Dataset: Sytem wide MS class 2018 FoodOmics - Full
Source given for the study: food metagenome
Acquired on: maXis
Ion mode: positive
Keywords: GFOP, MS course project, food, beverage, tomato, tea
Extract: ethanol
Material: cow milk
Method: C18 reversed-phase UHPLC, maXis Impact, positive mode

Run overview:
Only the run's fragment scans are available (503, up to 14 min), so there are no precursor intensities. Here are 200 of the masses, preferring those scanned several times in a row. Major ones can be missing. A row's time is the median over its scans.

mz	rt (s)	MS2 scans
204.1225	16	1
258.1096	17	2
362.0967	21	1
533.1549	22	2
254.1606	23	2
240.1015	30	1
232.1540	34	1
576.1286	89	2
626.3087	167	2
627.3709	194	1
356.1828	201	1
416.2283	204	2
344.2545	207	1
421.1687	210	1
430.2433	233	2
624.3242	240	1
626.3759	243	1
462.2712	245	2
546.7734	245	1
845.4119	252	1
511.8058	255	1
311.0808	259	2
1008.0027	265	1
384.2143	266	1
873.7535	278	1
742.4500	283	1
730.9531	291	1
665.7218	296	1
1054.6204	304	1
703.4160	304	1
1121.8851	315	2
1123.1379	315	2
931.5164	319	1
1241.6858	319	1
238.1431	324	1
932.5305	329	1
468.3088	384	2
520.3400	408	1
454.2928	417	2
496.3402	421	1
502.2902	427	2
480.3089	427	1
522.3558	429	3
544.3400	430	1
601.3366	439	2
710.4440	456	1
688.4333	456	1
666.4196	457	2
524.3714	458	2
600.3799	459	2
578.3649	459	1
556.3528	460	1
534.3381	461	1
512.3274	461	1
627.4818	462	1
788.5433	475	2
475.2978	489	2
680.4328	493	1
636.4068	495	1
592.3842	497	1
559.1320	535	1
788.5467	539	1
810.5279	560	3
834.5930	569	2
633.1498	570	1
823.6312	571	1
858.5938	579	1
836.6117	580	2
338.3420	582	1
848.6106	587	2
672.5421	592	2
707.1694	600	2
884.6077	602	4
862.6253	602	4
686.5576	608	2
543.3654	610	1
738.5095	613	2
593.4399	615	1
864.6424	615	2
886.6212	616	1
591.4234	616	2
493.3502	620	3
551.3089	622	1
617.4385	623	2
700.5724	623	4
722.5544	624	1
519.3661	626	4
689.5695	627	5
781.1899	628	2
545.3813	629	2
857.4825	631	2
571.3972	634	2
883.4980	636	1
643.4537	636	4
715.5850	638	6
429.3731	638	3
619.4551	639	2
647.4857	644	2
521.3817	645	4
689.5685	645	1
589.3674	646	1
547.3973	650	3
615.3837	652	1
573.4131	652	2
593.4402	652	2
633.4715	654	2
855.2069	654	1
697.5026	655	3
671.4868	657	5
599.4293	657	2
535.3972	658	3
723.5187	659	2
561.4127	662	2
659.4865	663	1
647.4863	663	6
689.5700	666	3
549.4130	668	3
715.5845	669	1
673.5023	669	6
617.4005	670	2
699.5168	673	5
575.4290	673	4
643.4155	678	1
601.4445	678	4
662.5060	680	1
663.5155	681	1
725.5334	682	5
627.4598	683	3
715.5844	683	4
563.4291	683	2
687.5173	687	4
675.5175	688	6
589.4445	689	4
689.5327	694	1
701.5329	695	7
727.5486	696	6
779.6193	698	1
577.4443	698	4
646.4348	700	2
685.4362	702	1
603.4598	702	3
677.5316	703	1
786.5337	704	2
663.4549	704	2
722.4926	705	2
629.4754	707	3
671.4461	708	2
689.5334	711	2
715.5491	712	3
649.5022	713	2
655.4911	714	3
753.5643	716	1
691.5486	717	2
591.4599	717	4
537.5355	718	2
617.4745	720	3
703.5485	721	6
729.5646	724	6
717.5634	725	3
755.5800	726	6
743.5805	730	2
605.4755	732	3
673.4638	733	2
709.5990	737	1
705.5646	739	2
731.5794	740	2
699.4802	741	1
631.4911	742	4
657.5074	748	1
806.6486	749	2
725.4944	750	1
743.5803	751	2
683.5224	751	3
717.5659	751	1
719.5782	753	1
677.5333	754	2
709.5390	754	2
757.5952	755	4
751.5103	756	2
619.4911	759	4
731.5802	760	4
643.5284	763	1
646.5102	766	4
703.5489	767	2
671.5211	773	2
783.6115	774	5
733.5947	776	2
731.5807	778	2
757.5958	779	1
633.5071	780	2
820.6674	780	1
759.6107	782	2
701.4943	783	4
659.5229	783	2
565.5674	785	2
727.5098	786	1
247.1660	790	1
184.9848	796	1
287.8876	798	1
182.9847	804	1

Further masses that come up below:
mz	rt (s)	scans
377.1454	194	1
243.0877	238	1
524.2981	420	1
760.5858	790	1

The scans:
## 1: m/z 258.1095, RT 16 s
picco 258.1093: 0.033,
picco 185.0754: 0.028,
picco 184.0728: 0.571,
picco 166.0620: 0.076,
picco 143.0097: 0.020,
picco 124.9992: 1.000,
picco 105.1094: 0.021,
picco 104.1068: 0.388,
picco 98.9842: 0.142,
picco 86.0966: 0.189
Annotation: [M+H]+, C8H20NO6P, OCC(O)COP(=O)([O-])OCC[N+](C)(C)C, Glycero-3-phosphocholine [level 2].
Peaks:
  86.0966 = C5H12N+
  98.9842 = H4O4P+
  104.1068 = C5H14NO+ choline
  124.9992 = C2H6O4P+
  166.0620 = C5H13NO3P+ from *P(=O)([O-])OCC[N+](C)(C)C
  184.0728 = C5H15NO4P+ phosphocholine head group
  258.1093 = precursor

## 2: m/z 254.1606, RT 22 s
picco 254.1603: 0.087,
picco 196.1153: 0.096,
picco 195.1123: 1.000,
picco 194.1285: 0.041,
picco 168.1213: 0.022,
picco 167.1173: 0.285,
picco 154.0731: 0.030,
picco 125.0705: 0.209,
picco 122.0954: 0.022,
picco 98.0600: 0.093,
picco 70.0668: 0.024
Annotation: [M+H]+ of C11H19N5O2; a weak lead is Verpacamide A, NC(N)=NCCCC1NC(=O)C2CCCN2C1=O or something close to it. Class: Carboxylic acids and derivatives.
Peaks:
  98.0600 = C5H8NO+
  125.0705 = C6H9N2O+
  167.1173 = C9H15N2O+ (loss of C2H5N3O)
  194.1285 = C10H16N3O+ (loss of CH4N2O)
  195.1123 = C10H15N2O2+ (loss of CH5N3)
  254.1603 = precursor

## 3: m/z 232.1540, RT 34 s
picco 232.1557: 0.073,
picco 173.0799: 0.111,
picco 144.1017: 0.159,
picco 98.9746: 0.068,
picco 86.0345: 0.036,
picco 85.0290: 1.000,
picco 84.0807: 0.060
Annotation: acylcarnitine; CAR 4:0; C11H21NO4; [M+H]+.
Peaks:
  84.0807 = C5H10N+
  85.0290 = C4H5O2+
  144.1017 = C7H14NO2+ (loss of C4H8O2)
  173.0799 = C8H13O4+ (loss of C3H9N)
  232.1557 = precursor

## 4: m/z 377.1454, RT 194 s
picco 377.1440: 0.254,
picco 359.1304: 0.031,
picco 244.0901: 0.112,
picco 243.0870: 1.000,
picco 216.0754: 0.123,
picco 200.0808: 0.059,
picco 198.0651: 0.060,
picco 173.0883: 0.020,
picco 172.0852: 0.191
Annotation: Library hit: Riboflavin; C17H20N4O6; [M+H]+; Cc1cc2nc3c(=O)[nH]c(=O)nc-3n(CC(O)C(O)C(O)CO)c2cc1C.
Peaks:
  198.0651 = C11H8N3O+
  200.0808 = C11H10N3O+
  377.1440 = precursor

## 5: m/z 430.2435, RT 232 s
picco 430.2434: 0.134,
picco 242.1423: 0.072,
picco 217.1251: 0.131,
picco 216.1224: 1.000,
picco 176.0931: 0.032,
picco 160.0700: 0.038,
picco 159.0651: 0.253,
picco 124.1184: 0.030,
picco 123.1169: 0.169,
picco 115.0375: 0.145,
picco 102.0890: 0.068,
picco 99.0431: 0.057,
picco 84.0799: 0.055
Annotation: [M+H]+ of C21H35NO8, probably COC(=O)CCC(=O)OCCN1C(C)(C)CC(OC(=O)CCC(=O)OC)CC1(C)C. Class: Carboxylic acids and derivatives.
Peaks:
  84.0799 = C5H10N+ tetrahydropyridinium (piperidine type)
  99.0431 = C5H7O2+
  123.1169 = C9H15+
  159.0651 = C7H11O4+ from *CCOC(=O)CCC(=O)OC
  216.1224 = C10H18NO4+
  430.2434 = precursor
Possible structures for C21H35NO8 [M+H]+ (probability):
  COC(=O)CCC(=O)OCCN1C(C)(C)CC(OC(=O)CCC(=O)OC)CC1(C)C: 78%
  none of these: 22%

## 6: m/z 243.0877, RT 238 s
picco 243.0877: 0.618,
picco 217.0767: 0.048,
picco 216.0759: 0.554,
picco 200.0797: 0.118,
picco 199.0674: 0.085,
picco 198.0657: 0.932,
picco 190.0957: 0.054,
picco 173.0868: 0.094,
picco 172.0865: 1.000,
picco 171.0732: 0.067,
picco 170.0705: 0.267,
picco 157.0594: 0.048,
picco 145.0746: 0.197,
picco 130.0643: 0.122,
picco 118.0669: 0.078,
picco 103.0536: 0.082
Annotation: Level 2: lumichrome | C12H10N4O2 | [M+H]+ | Cc1cc2nc3[nH]c(=O)[nH]c(=O)c3nc2cc1C. Belongs to Pteridines and derivatives.
Peaks:
  103.0536 = C8H7+
  130.0643 = C9H8N+
  170.0705 = C10H8N3+ (loss of C2H3NO2)
  172.0865 = C10H10N3+ (loss of C2HNO2)
  198.0657 = C11H8N3O+ (loss of CH3NO)
  216.0759 = C11H10N3O2+ (loss of HCN)
  243.0877 = precursor

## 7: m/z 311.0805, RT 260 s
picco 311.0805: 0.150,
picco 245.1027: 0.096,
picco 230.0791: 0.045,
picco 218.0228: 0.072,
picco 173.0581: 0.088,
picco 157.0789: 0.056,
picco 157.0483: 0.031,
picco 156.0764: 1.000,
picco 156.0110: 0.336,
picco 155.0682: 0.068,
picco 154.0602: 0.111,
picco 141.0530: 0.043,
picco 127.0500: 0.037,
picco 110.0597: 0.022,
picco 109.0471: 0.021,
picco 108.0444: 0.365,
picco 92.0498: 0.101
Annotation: [M+H]+ of C12H14N4O4S, probably Sulfadimethoxine, COc1cc(NS(=O)(=O)c2ccc(N)cc2)nc(OC)n1. Class: Benzene and substituted derivatives.
Peaks:
  92.0498 = C6H6N+ from *c1ccc(N)cc1
  108.0444 = C6H6NO+
  154.0602 = C6H8N3O2+ from *Nc1cc(OC)nc(OC)n1
  156.0110 = C6H6NO2S+ from *S(=O)(=O)c1ccc(N)cc1
  156.0764 = C6H10N3O2+ from *Nc1cc(OC)nc(OC)n1
  218.0228 = C6H8N3O4S+ from *S(=O)(=O)Nc1cc(OC)nc(OC)n1
  245.1027 = C12H13N4O2+ (loss of H2O2S)
  311.0805 = precursor
Possible structures for C12H14N4O4S [M+H]+ (probability):
  Sulfadimethoxine, COc1cc(NS(=O)(=O)c2ccc(N)cc2)nc(OC)n1: 79%
  sulphamoprine, COc1cc(OC)nc(NS(=O)(=O)c2ccc(N)cc2)n1: 9%
  Sulfadoxine, COc1ncnc(NS(=O)(=O)c2ccc(N)cc2)c1OC: 5%
  none of these: 7%

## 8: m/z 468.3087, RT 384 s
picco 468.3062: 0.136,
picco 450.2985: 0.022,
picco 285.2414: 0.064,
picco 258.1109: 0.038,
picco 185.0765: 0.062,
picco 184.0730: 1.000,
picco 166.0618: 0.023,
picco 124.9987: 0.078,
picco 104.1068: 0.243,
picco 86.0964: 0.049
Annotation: lysophosphatidylcholine; LPC 14:0; C22H46NO7P; [M+H]+.
Peaks:
  86.0964 = C5H12N+
  104.1068 = C5H14NO+
  124.9987 = C2H6O4P+
  184.0730 = C5H15NO4P+
  285.2414 = C17H33O3+
  468.3062 = precursor

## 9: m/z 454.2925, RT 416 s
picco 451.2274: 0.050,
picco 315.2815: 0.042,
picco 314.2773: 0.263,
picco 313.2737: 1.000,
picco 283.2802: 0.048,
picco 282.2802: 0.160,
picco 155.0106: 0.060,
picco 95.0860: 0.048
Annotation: Level 3: LPE 16:0 | C21H44NO7P | [M+H]+. Branching and the place of the chain on the backbone are not determined.
Peaks:
  95.0860 = C7H11+
  155.0106 = C3H8O5P+
  313.2737 = C19H37O3+

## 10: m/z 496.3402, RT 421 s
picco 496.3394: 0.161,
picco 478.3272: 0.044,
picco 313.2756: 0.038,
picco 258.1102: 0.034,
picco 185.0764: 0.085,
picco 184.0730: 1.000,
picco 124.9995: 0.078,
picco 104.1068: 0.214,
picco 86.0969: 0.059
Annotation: Lipid: LPC 16:0 (C24H50NO7P, [M+H]+). Branching and the place of the chain on the backbone are not determined.
Peaks:
  86.0969 = C5H12N+
  104.1068 = C5H14NO+
  124.9995 = C2H6O4P+
  184.0730 = C5H15NO4P+
  478.3272 = C24H49NO6P+ (loss of H2O)
  496.3394 = precursor

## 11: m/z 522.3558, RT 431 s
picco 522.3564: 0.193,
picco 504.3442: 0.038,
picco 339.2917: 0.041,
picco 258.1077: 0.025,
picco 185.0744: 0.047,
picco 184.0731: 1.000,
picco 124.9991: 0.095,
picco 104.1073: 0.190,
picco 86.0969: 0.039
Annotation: Level 3: LPC 18:1 | C26H52NO7P | [M+H]+. Double-bond position and branching are not determined.
Peaks:
  104.1073 = C5H14NO+
  124.9991 = C2H6O4P+
  184.0731 = C5H15NO4P+
  522.3564 = precursor

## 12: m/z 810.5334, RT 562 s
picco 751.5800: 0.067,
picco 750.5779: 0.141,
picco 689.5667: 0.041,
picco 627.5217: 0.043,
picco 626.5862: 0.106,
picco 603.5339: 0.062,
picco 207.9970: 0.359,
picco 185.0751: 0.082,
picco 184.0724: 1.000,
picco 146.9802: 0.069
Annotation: A weak lead: PS 38:5, C44H76NO10P, [M+H]+. This scan alone may not settle the call.
Peaks:
  184.0724 = C5H15NO4P+
  603.5339 = C39H71O4+
  626.5862 = C42H76NO2+
  689.5667 = C43H77O6+

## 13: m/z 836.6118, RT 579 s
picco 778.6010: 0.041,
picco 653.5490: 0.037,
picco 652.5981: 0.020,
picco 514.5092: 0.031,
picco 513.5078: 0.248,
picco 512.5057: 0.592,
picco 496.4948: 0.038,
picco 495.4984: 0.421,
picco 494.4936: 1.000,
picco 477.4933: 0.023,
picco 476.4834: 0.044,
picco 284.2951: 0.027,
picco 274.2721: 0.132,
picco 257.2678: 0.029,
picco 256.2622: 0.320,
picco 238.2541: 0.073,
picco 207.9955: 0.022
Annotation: Likely the lipid Hex2Cer 32:0;O2 (C44H85NO13, [M+H]+).
Peaks:
  256.2622 = C16H34NO+
  274.2721 = C16H36NO2+
  476.4834 = C32H62NO+
  494.4936 = C32H64NO2+
  778.6010 = C42H84NO11+ (loss of C2H2O2)

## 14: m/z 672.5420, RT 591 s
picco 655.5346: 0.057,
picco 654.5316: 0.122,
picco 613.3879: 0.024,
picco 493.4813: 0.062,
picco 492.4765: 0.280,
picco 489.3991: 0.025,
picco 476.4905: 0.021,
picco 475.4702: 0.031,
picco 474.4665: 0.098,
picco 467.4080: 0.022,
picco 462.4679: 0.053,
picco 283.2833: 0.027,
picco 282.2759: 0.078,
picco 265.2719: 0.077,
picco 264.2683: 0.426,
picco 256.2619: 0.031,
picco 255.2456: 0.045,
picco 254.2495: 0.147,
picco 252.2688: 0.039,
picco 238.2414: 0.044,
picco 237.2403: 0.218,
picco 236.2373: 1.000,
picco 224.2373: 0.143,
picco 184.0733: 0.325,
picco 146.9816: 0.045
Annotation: Lipid: HexCer 32:1;O2 (C38H73NO8, [M+H]+).
Peaks:
  224.2373 = C15H30N+
  236.2373 = C16H30N+
  264.2683 = C18H34N+
  462.4679 = C31H60NO+
  474.4665 = C32H60NO+
  492.4765 = C32H62NO2+
  654.5316 = C38H72NO7+ (loss of H2O)

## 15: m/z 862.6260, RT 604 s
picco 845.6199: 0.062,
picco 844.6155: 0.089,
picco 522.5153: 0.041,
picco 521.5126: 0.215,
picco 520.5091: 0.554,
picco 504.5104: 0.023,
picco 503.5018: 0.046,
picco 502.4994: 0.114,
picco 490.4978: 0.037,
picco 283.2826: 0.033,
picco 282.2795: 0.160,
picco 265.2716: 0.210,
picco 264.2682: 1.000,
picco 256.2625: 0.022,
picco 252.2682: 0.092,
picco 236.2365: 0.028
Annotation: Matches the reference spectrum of Hex2Cer 18:1;O2/16:0: C46H87NO13, ion [M+H]+. Belongs to dihexosylceramide.
Peaks:
  252.2682 = C17H34N+
  256.2625 = C16H34NO+
  264.2682 = C18H34N+
  282.2795 = C18H36NO+
  490.4978 = C33H64NO+
  502.4994 = C34H64NO+
  520.5091 = C34H66NO2+
  844.6155 = C46H86NO12+ (loss of H2O)

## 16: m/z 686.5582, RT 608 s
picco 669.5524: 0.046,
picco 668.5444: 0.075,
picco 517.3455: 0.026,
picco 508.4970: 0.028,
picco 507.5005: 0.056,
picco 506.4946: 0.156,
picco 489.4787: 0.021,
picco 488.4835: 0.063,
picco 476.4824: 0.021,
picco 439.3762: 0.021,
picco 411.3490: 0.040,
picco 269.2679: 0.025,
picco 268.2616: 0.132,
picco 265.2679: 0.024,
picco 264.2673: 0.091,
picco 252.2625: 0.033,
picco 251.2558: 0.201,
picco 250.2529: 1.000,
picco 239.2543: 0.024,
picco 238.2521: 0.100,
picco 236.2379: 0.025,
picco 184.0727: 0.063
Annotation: A weak lead: HexCer 33:1;O2, C39H75NO8, [M+H]+.
Peaks:
  238.2521 = C16H32N+
  250.2529 = C17H32N+
  264.2673 = C18H34N+
  268.2616 = C17H34NO+
  488.4835 = C33H62NO+
  506.4946 = C33H64NO2+
  668.5444 = C39H74NO7+ (loss of H2O)

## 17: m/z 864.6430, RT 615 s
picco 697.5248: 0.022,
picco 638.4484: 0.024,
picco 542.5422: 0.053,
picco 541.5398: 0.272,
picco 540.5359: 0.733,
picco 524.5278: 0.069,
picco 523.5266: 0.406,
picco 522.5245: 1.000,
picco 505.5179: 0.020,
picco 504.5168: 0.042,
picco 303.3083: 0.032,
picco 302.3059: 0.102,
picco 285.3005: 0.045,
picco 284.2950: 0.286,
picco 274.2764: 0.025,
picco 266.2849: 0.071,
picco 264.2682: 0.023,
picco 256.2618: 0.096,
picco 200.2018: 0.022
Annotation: A weak lead: Hex2Cer 34:0;O2, C46H89NO13, [M+H]+.
Peaks:
  256.2618 = C16H34NO+
  266.2849 = C18H36N+
  284.2950 = C18H38NO+
  302.3059 = C18H40NO2+
  522.5245 = C34H68NO2+
  540.5359 = C34H70NO3+

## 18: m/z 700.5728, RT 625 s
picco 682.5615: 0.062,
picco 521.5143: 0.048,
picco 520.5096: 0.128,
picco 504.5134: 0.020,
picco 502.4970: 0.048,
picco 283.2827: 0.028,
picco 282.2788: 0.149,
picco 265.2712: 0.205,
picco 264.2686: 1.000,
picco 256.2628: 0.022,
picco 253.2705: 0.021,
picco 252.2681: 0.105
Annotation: Fragments are those of a hexosylceramide. Mass fits HexCer 18:1;O2/16:0, C40H77NO8, as [M+H]+. Double-bond positions are not determined.
Peaks:
  252.2681 = C17H34N+
  264.2686 = C18H34N+
  282.2788 = C18H36NO+
  502.4970 = C34H64NO+
  520.5096 = C34H66NO2+
  682.5615 = C40H76NO7+ (loss of H2O)

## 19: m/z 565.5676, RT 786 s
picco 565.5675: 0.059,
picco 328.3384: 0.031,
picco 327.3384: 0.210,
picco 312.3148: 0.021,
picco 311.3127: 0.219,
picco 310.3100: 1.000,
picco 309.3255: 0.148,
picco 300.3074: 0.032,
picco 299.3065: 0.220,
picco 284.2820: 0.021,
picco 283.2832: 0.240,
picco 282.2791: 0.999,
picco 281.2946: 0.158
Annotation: Likely N-[2-(hexadecanoylamino)ethyl]octadecanamide, CCCCCCCCCCCCCCCCCC(=O)NCCNC(=O)CCCCCCCCCCCCCCC or a close isomer (C36H72N2O2, [M+H]+). Class: Fatty Acyls.
Peaks:
  281.2946 = C18H37N2+
  282.2791 = C18H36NO+
  299.3065 = C18H39N2O+
  309.3255 = C20H41N2+
  310.3100 = C20H40NO+
  565.5675 = precursor

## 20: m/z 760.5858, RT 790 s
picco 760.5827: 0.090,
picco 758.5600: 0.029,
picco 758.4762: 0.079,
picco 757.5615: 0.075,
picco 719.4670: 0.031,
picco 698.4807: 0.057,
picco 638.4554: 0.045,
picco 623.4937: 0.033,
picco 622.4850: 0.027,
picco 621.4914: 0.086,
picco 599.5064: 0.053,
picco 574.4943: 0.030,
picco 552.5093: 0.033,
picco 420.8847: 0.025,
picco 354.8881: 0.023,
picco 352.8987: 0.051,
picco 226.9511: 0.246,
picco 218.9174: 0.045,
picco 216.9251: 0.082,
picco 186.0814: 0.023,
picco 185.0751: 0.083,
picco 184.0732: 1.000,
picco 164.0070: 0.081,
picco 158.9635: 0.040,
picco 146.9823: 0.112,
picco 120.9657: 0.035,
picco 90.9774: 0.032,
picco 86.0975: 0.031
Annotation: Likely the lipid PC 34:1 (C42H82NO8P, [M+H]+).
Peaks:
  184.0732 = C5H15NO4P+
  760.5827 = precursor

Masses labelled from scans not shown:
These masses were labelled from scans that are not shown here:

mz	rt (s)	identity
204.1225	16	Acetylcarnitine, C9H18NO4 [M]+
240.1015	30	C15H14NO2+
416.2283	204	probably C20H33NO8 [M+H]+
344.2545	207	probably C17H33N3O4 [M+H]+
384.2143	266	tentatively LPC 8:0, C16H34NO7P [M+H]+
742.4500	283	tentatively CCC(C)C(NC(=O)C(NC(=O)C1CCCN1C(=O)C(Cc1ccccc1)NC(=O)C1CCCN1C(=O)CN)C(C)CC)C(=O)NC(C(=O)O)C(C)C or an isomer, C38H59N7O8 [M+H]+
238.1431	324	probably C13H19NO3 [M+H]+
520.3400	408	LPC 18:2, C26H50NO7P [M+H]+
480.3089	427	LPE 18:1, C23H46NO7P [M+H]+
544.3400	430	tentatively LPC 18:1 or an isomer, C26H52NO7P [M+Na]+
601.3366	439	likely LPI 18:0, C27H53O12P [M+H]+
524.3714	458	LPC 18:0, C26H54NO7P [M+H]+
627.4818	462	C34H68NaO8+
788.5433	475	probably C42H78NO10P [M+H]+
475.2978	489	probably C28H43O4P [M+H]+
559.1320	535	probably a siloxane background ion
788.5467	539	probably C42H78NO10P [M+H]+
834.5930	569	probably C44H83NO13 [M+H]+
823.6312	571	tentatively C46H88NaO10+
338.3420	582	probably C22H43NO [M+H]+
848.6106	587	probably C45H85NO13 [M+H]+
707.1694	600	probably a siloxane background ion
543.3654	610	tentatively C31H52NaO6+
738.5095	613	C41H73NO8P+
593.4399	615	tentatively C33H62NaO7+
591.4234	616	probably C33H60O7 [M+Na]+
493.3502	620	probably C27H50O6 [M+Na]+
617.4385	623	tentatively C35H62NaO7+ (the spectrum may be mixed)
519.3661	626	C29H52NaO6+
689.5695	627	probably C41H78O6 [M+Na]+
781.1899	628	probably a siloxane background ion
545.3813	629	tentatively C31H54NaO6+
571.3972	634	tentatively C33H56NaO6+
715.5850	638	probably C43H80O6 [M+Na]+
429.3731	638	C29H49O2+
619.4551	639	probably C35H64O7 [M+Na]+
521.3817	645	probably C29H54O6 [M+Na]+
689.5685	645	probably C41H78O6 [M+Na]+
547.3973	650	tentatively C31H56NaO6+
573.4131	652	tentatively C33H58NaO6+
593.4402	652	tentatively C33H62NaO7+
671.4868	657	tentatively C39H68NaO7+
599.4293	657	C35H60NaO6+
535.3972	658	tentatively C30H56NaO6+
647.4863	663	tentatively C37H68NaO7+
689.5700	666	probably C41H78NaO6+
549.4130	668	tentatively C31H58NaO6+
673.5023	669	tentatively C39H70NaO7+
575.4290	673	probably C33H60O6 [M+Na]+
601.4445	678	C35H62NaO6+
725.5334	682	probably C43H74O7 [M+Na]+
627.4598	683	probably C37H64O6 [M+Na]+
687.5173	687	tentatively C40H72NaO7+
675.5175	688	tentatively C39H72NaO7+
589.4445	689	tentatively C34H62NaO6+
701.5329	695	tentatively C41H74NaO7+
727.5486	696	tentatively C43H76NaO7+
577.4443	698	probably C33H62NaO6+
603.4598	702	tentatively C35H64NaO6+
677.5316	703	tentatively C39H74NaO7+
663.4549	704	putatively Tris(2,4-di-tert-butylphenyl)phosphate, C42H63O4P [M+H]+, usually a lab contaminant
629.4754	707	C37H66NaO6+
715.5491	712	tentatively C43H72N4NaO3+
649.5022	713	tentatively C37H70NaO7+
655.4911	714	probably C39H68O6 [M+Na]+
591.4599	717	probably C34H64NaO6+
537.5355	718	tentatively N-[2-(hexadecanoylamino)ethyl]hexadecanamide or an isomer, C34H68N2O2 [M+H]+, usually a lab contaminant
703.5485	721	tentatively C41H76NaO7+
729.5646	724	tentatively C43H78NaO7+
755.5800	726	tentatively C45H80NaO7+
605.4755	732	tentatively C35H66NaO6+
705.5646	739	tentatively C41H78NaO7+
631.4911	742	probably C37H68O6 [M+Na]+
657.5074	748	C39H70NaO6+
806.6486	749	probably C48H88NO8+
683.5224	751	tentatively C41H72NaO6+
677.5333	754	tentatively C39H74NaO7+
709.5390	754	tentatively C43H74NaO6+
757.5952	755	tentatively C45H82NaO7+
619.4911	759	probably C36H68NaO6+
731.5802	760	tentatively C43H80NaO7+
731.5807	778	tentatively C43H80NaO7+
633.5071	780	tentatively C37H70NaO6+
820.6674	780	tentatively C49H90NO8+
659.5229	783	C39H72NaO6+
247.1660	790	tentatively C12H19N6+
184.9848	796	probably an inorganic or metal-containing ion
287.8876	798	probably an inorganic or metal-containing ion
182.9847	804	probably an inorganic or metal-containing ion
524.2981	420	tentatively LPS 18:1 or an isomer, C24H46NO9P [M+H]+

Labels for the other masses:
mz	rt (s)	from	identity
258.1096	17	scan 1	putatively Glycero-3-phosphocholine, C8H20NO6P [M+H]+
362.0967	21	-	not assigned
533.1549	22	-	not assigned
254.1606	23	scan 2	tentatively Verpacamide A or an isomer, C11H19N5O2 [M+H]+
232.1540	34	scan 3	CAR 4:0, C11H21NO4 [M+H]+
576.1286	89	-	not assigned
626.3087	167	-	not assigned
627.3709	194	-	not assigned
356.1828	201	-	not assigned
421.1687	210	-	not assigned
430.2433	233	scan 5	likely COC(=O)CCC(=O)OCCN1C(C)(C)CC(OC(=O)CCC(=O)OC)CC1(C)C, C21H35NO8 [M+H]+, usually a lab contaminant
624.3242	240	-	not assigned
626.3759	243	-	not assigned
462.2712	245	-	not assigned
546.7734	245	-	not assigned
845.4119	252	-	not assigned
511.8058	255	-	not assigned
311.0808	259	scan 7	likely Sulfadimethoxine, C12H14N4O4S [M+H]+, often an added standard
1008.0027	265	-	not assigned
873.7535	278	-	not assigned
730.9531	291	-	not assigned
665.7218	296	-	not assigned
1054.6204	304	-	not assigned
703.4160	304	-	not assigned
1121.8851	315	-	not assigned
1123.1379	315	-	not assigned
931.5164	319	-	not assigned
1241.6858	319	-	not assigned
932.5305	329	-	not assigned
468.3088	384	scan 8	LPC 14:0, C22H46NO7P [M+H]+
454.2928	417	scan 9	LPE 16:0, C21H44NO7P [M+H]+
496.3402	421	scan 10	LPC 16:0, C24H50NO7P [M+H]+
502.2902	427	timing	probably [M+Na]+ of the molecule that gives 480.3089 (LPE 18:1)
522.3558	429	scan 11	LPC 18:1, C26H52NO7P [M+H]+
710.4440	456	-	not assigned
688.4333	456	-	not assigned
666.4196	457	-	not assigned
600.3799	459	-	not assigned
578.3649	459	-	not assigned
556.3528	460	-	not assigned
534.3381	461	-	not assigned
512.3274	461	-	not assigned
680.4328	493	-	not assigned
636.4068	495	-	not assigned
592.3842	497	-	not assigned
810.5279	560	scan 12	tentatively PS 38:5, C44H76NO10P [M+H]+
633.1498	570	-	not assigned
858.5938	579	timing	probably [M+Na]+ of the molecule that gives 836.6117 (likely Hex2Cer 32:0;O2)
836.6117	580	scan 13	likely Hex2Cer 32:0;O2, C44H85NO13 [M+H]+
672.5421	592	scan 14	HexCer 32:1;O2, C38H73NO8 [M+H]+
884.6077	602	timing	probably [M+Na]+ of the molecule that gives 862.6253 (putatively Hex2Cer 18:1;O2/16:0)
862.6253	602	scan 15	putatively Hex2Cer 18:1;O2/16:0, C46H87NO13 [M+H]+
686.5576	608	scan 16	tentatively HexCer 33:1;O2, C39H75NO8 [M+H]+
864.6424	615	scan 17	tentatively Hex2Cer 34:0;O2, C46H89NO13 [M+H]+
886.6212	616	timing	probably [M+Na]+ of the molecule that gives 864.6424 (tentatively Hex2Cer 34:0;O2)
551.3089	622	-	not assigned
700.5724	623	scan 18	HexCer 18:1;O2/16:0, C40H77NO8 [M+H]+
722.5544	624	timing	probably [M+Na]+ of the molecule that gives 700.5724 (HexCer 18:1;O2/16:0)
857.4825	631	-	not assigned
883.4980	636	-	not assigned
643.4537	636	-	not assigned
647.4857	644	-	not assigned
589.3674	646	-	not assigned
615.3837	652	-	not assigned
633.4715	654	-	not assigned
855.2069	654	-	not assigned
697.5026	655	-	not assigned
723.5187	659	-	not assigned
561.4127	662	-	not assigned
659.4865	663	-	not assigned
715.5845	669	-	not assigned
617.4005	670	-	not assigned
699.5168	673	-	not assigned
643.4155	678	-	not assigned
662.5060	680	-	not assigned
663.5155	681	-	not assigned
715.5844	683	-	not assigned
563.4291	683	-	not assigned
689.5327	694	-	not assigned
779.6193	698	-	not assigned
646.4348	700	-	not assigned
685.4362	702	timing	probably [M+Na]+ of the molecule that gives 663.4549 (putatively Tris(2,4-di-tert-butylphenyl)phosphate), usually a lab contaminant
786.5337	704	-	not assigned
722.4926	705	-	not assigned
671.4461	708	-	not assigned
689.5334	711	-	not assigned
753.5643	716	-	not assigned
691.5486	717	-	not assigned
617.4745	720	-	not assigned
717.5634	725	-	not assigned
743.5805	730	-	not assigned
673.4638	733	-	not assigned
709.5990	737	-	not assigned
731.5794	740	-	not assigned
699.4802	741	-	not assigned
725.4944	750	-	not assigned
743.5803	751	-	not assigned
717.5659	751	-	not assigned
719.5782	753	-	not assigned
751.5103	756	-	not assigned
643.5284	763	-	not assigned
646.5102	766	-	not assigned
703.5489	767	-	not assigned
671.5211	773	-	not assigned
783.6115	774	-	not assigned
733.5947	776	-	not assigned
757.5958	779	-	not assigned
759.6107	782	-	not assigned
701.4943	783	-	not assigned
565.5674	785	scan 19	likely N-[2-(hexadecanoylamino)ethyl]octadecanamide or an isomer, C36H72N2O2 [M+H]+, usually a lab contaminant
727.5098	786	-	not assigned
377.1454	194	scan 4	putatively Riboflavin, C17H20N4O6 [M+H]+
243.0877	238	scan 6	putatively lumichrome, C12H10N4O2 [M+H]+
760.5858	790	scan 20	likely PC 34:1, C42H82NO8P [M+H]+

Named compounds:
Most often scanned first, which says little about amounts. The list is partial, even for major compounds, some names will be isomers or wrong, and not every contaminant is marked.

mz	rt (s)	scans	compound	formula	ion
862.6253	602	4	putatively Hex2Cer 18:1;O2/16:0	C46H87NO13	[M+H]+
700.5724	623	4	HexCer 18:1;O2/16:0	C40H77NO8	[M+H]+
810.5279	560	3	tentatively PS 38:5	C44H76NO10P	[M+H]+
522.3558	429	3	LPC 18:1	C26H52NO7P	[M+H]+
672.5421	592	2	HexCer 32:1;O2	C38H73NO8	[M+H]+
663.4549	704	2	putatively Tris(2,4-di-tert-butylphenyl)phosphate, usually a lab contaminant	C42H63O4P	[M+H]+
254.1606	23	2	tentatively Verpacamide A or an isomer	C11H19N5O2	[M+H]+
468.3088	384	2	LPC 14:0	C22H46NO7P	[M+H]+
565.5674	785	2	likely N-[2-(hexadecanoylamino)ethyl]octadecanamide or an isomer, usually a lab contaminant	C36H72N2O2	[M+H]+
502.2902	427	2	LPE 18:1	C23H46NO7P	probably [M+Na]+
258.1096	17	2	putatively Glycero-3-phosphocholine	C8H20NO6P	[M+H]+
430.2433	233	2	likely COC(=O)CCC(=O)OCCN1C(C)(C)CC(OC(=O)CCC(=O)OC)CC1(C)C, usually a lab contaminant	C21H35NO8	[M+H]+
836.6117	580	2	likely Hex2Cer 32:0;O2	C44H85NO13	[M+H]+
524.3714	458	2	LPC 18:0	C26H54NO7P	[M+H]+
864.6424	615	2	tentatively Hex2Cer 34:0;O2	C46H89NO13	[M+H]+
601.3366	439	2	likely LPI 18:0	C27H53O12P	[M+H]+
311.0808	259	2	likely Sulfadimethoxine, often an added standard	C12H14N4O4S	[M+H]+
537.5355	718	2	tentatively N-[2-(hexadecanoylamino)ethyl]hexadecanamide or an isomer, usually a lab contaminant	C34H68N2O2	[M+H]+
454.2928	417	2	LPE 16:0	C21H44NO7P	[M+H]+
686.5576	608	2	tentatively HexCer 33:1;O2	C39H75NO8	[M+H]+
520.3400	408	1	LPC 18:2	C26H50NO7P	[M+H]+
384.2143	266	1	tentatively LPC 8:0	C16H34NO7P	[M+H]+
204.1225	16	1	Acetylcarnitine	C9H18NO4	[M]+
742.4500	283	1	tentatively CCC(C)C(NC(=O)C(NC(=O)C1CCCN1C(=O)C(Cc1ccccc1)NC(=O)C1CCCN1C(=O)CN)C(C)CC)C(=O)NC(C(=O)O)C(C)C or an isomer	C38H59N7O8	[M+H]+
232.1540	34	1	CAR 4:0	C11H21NO4	[M+H]+
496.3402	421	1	LPC 16:0	C24H50NO7P	[M+H]+
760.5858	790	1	likely PC 34:1	C42H82NO8P	[M+H]+
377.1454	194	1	putatively Riboflavin	C17H20N4O6	[M+H]+
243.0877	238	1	putatively lumichrome	C12H10N4O2	[M+H]+
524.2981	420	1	tentatively LPS 18:1 or an isomer	C24H46NO9P	[M+H]+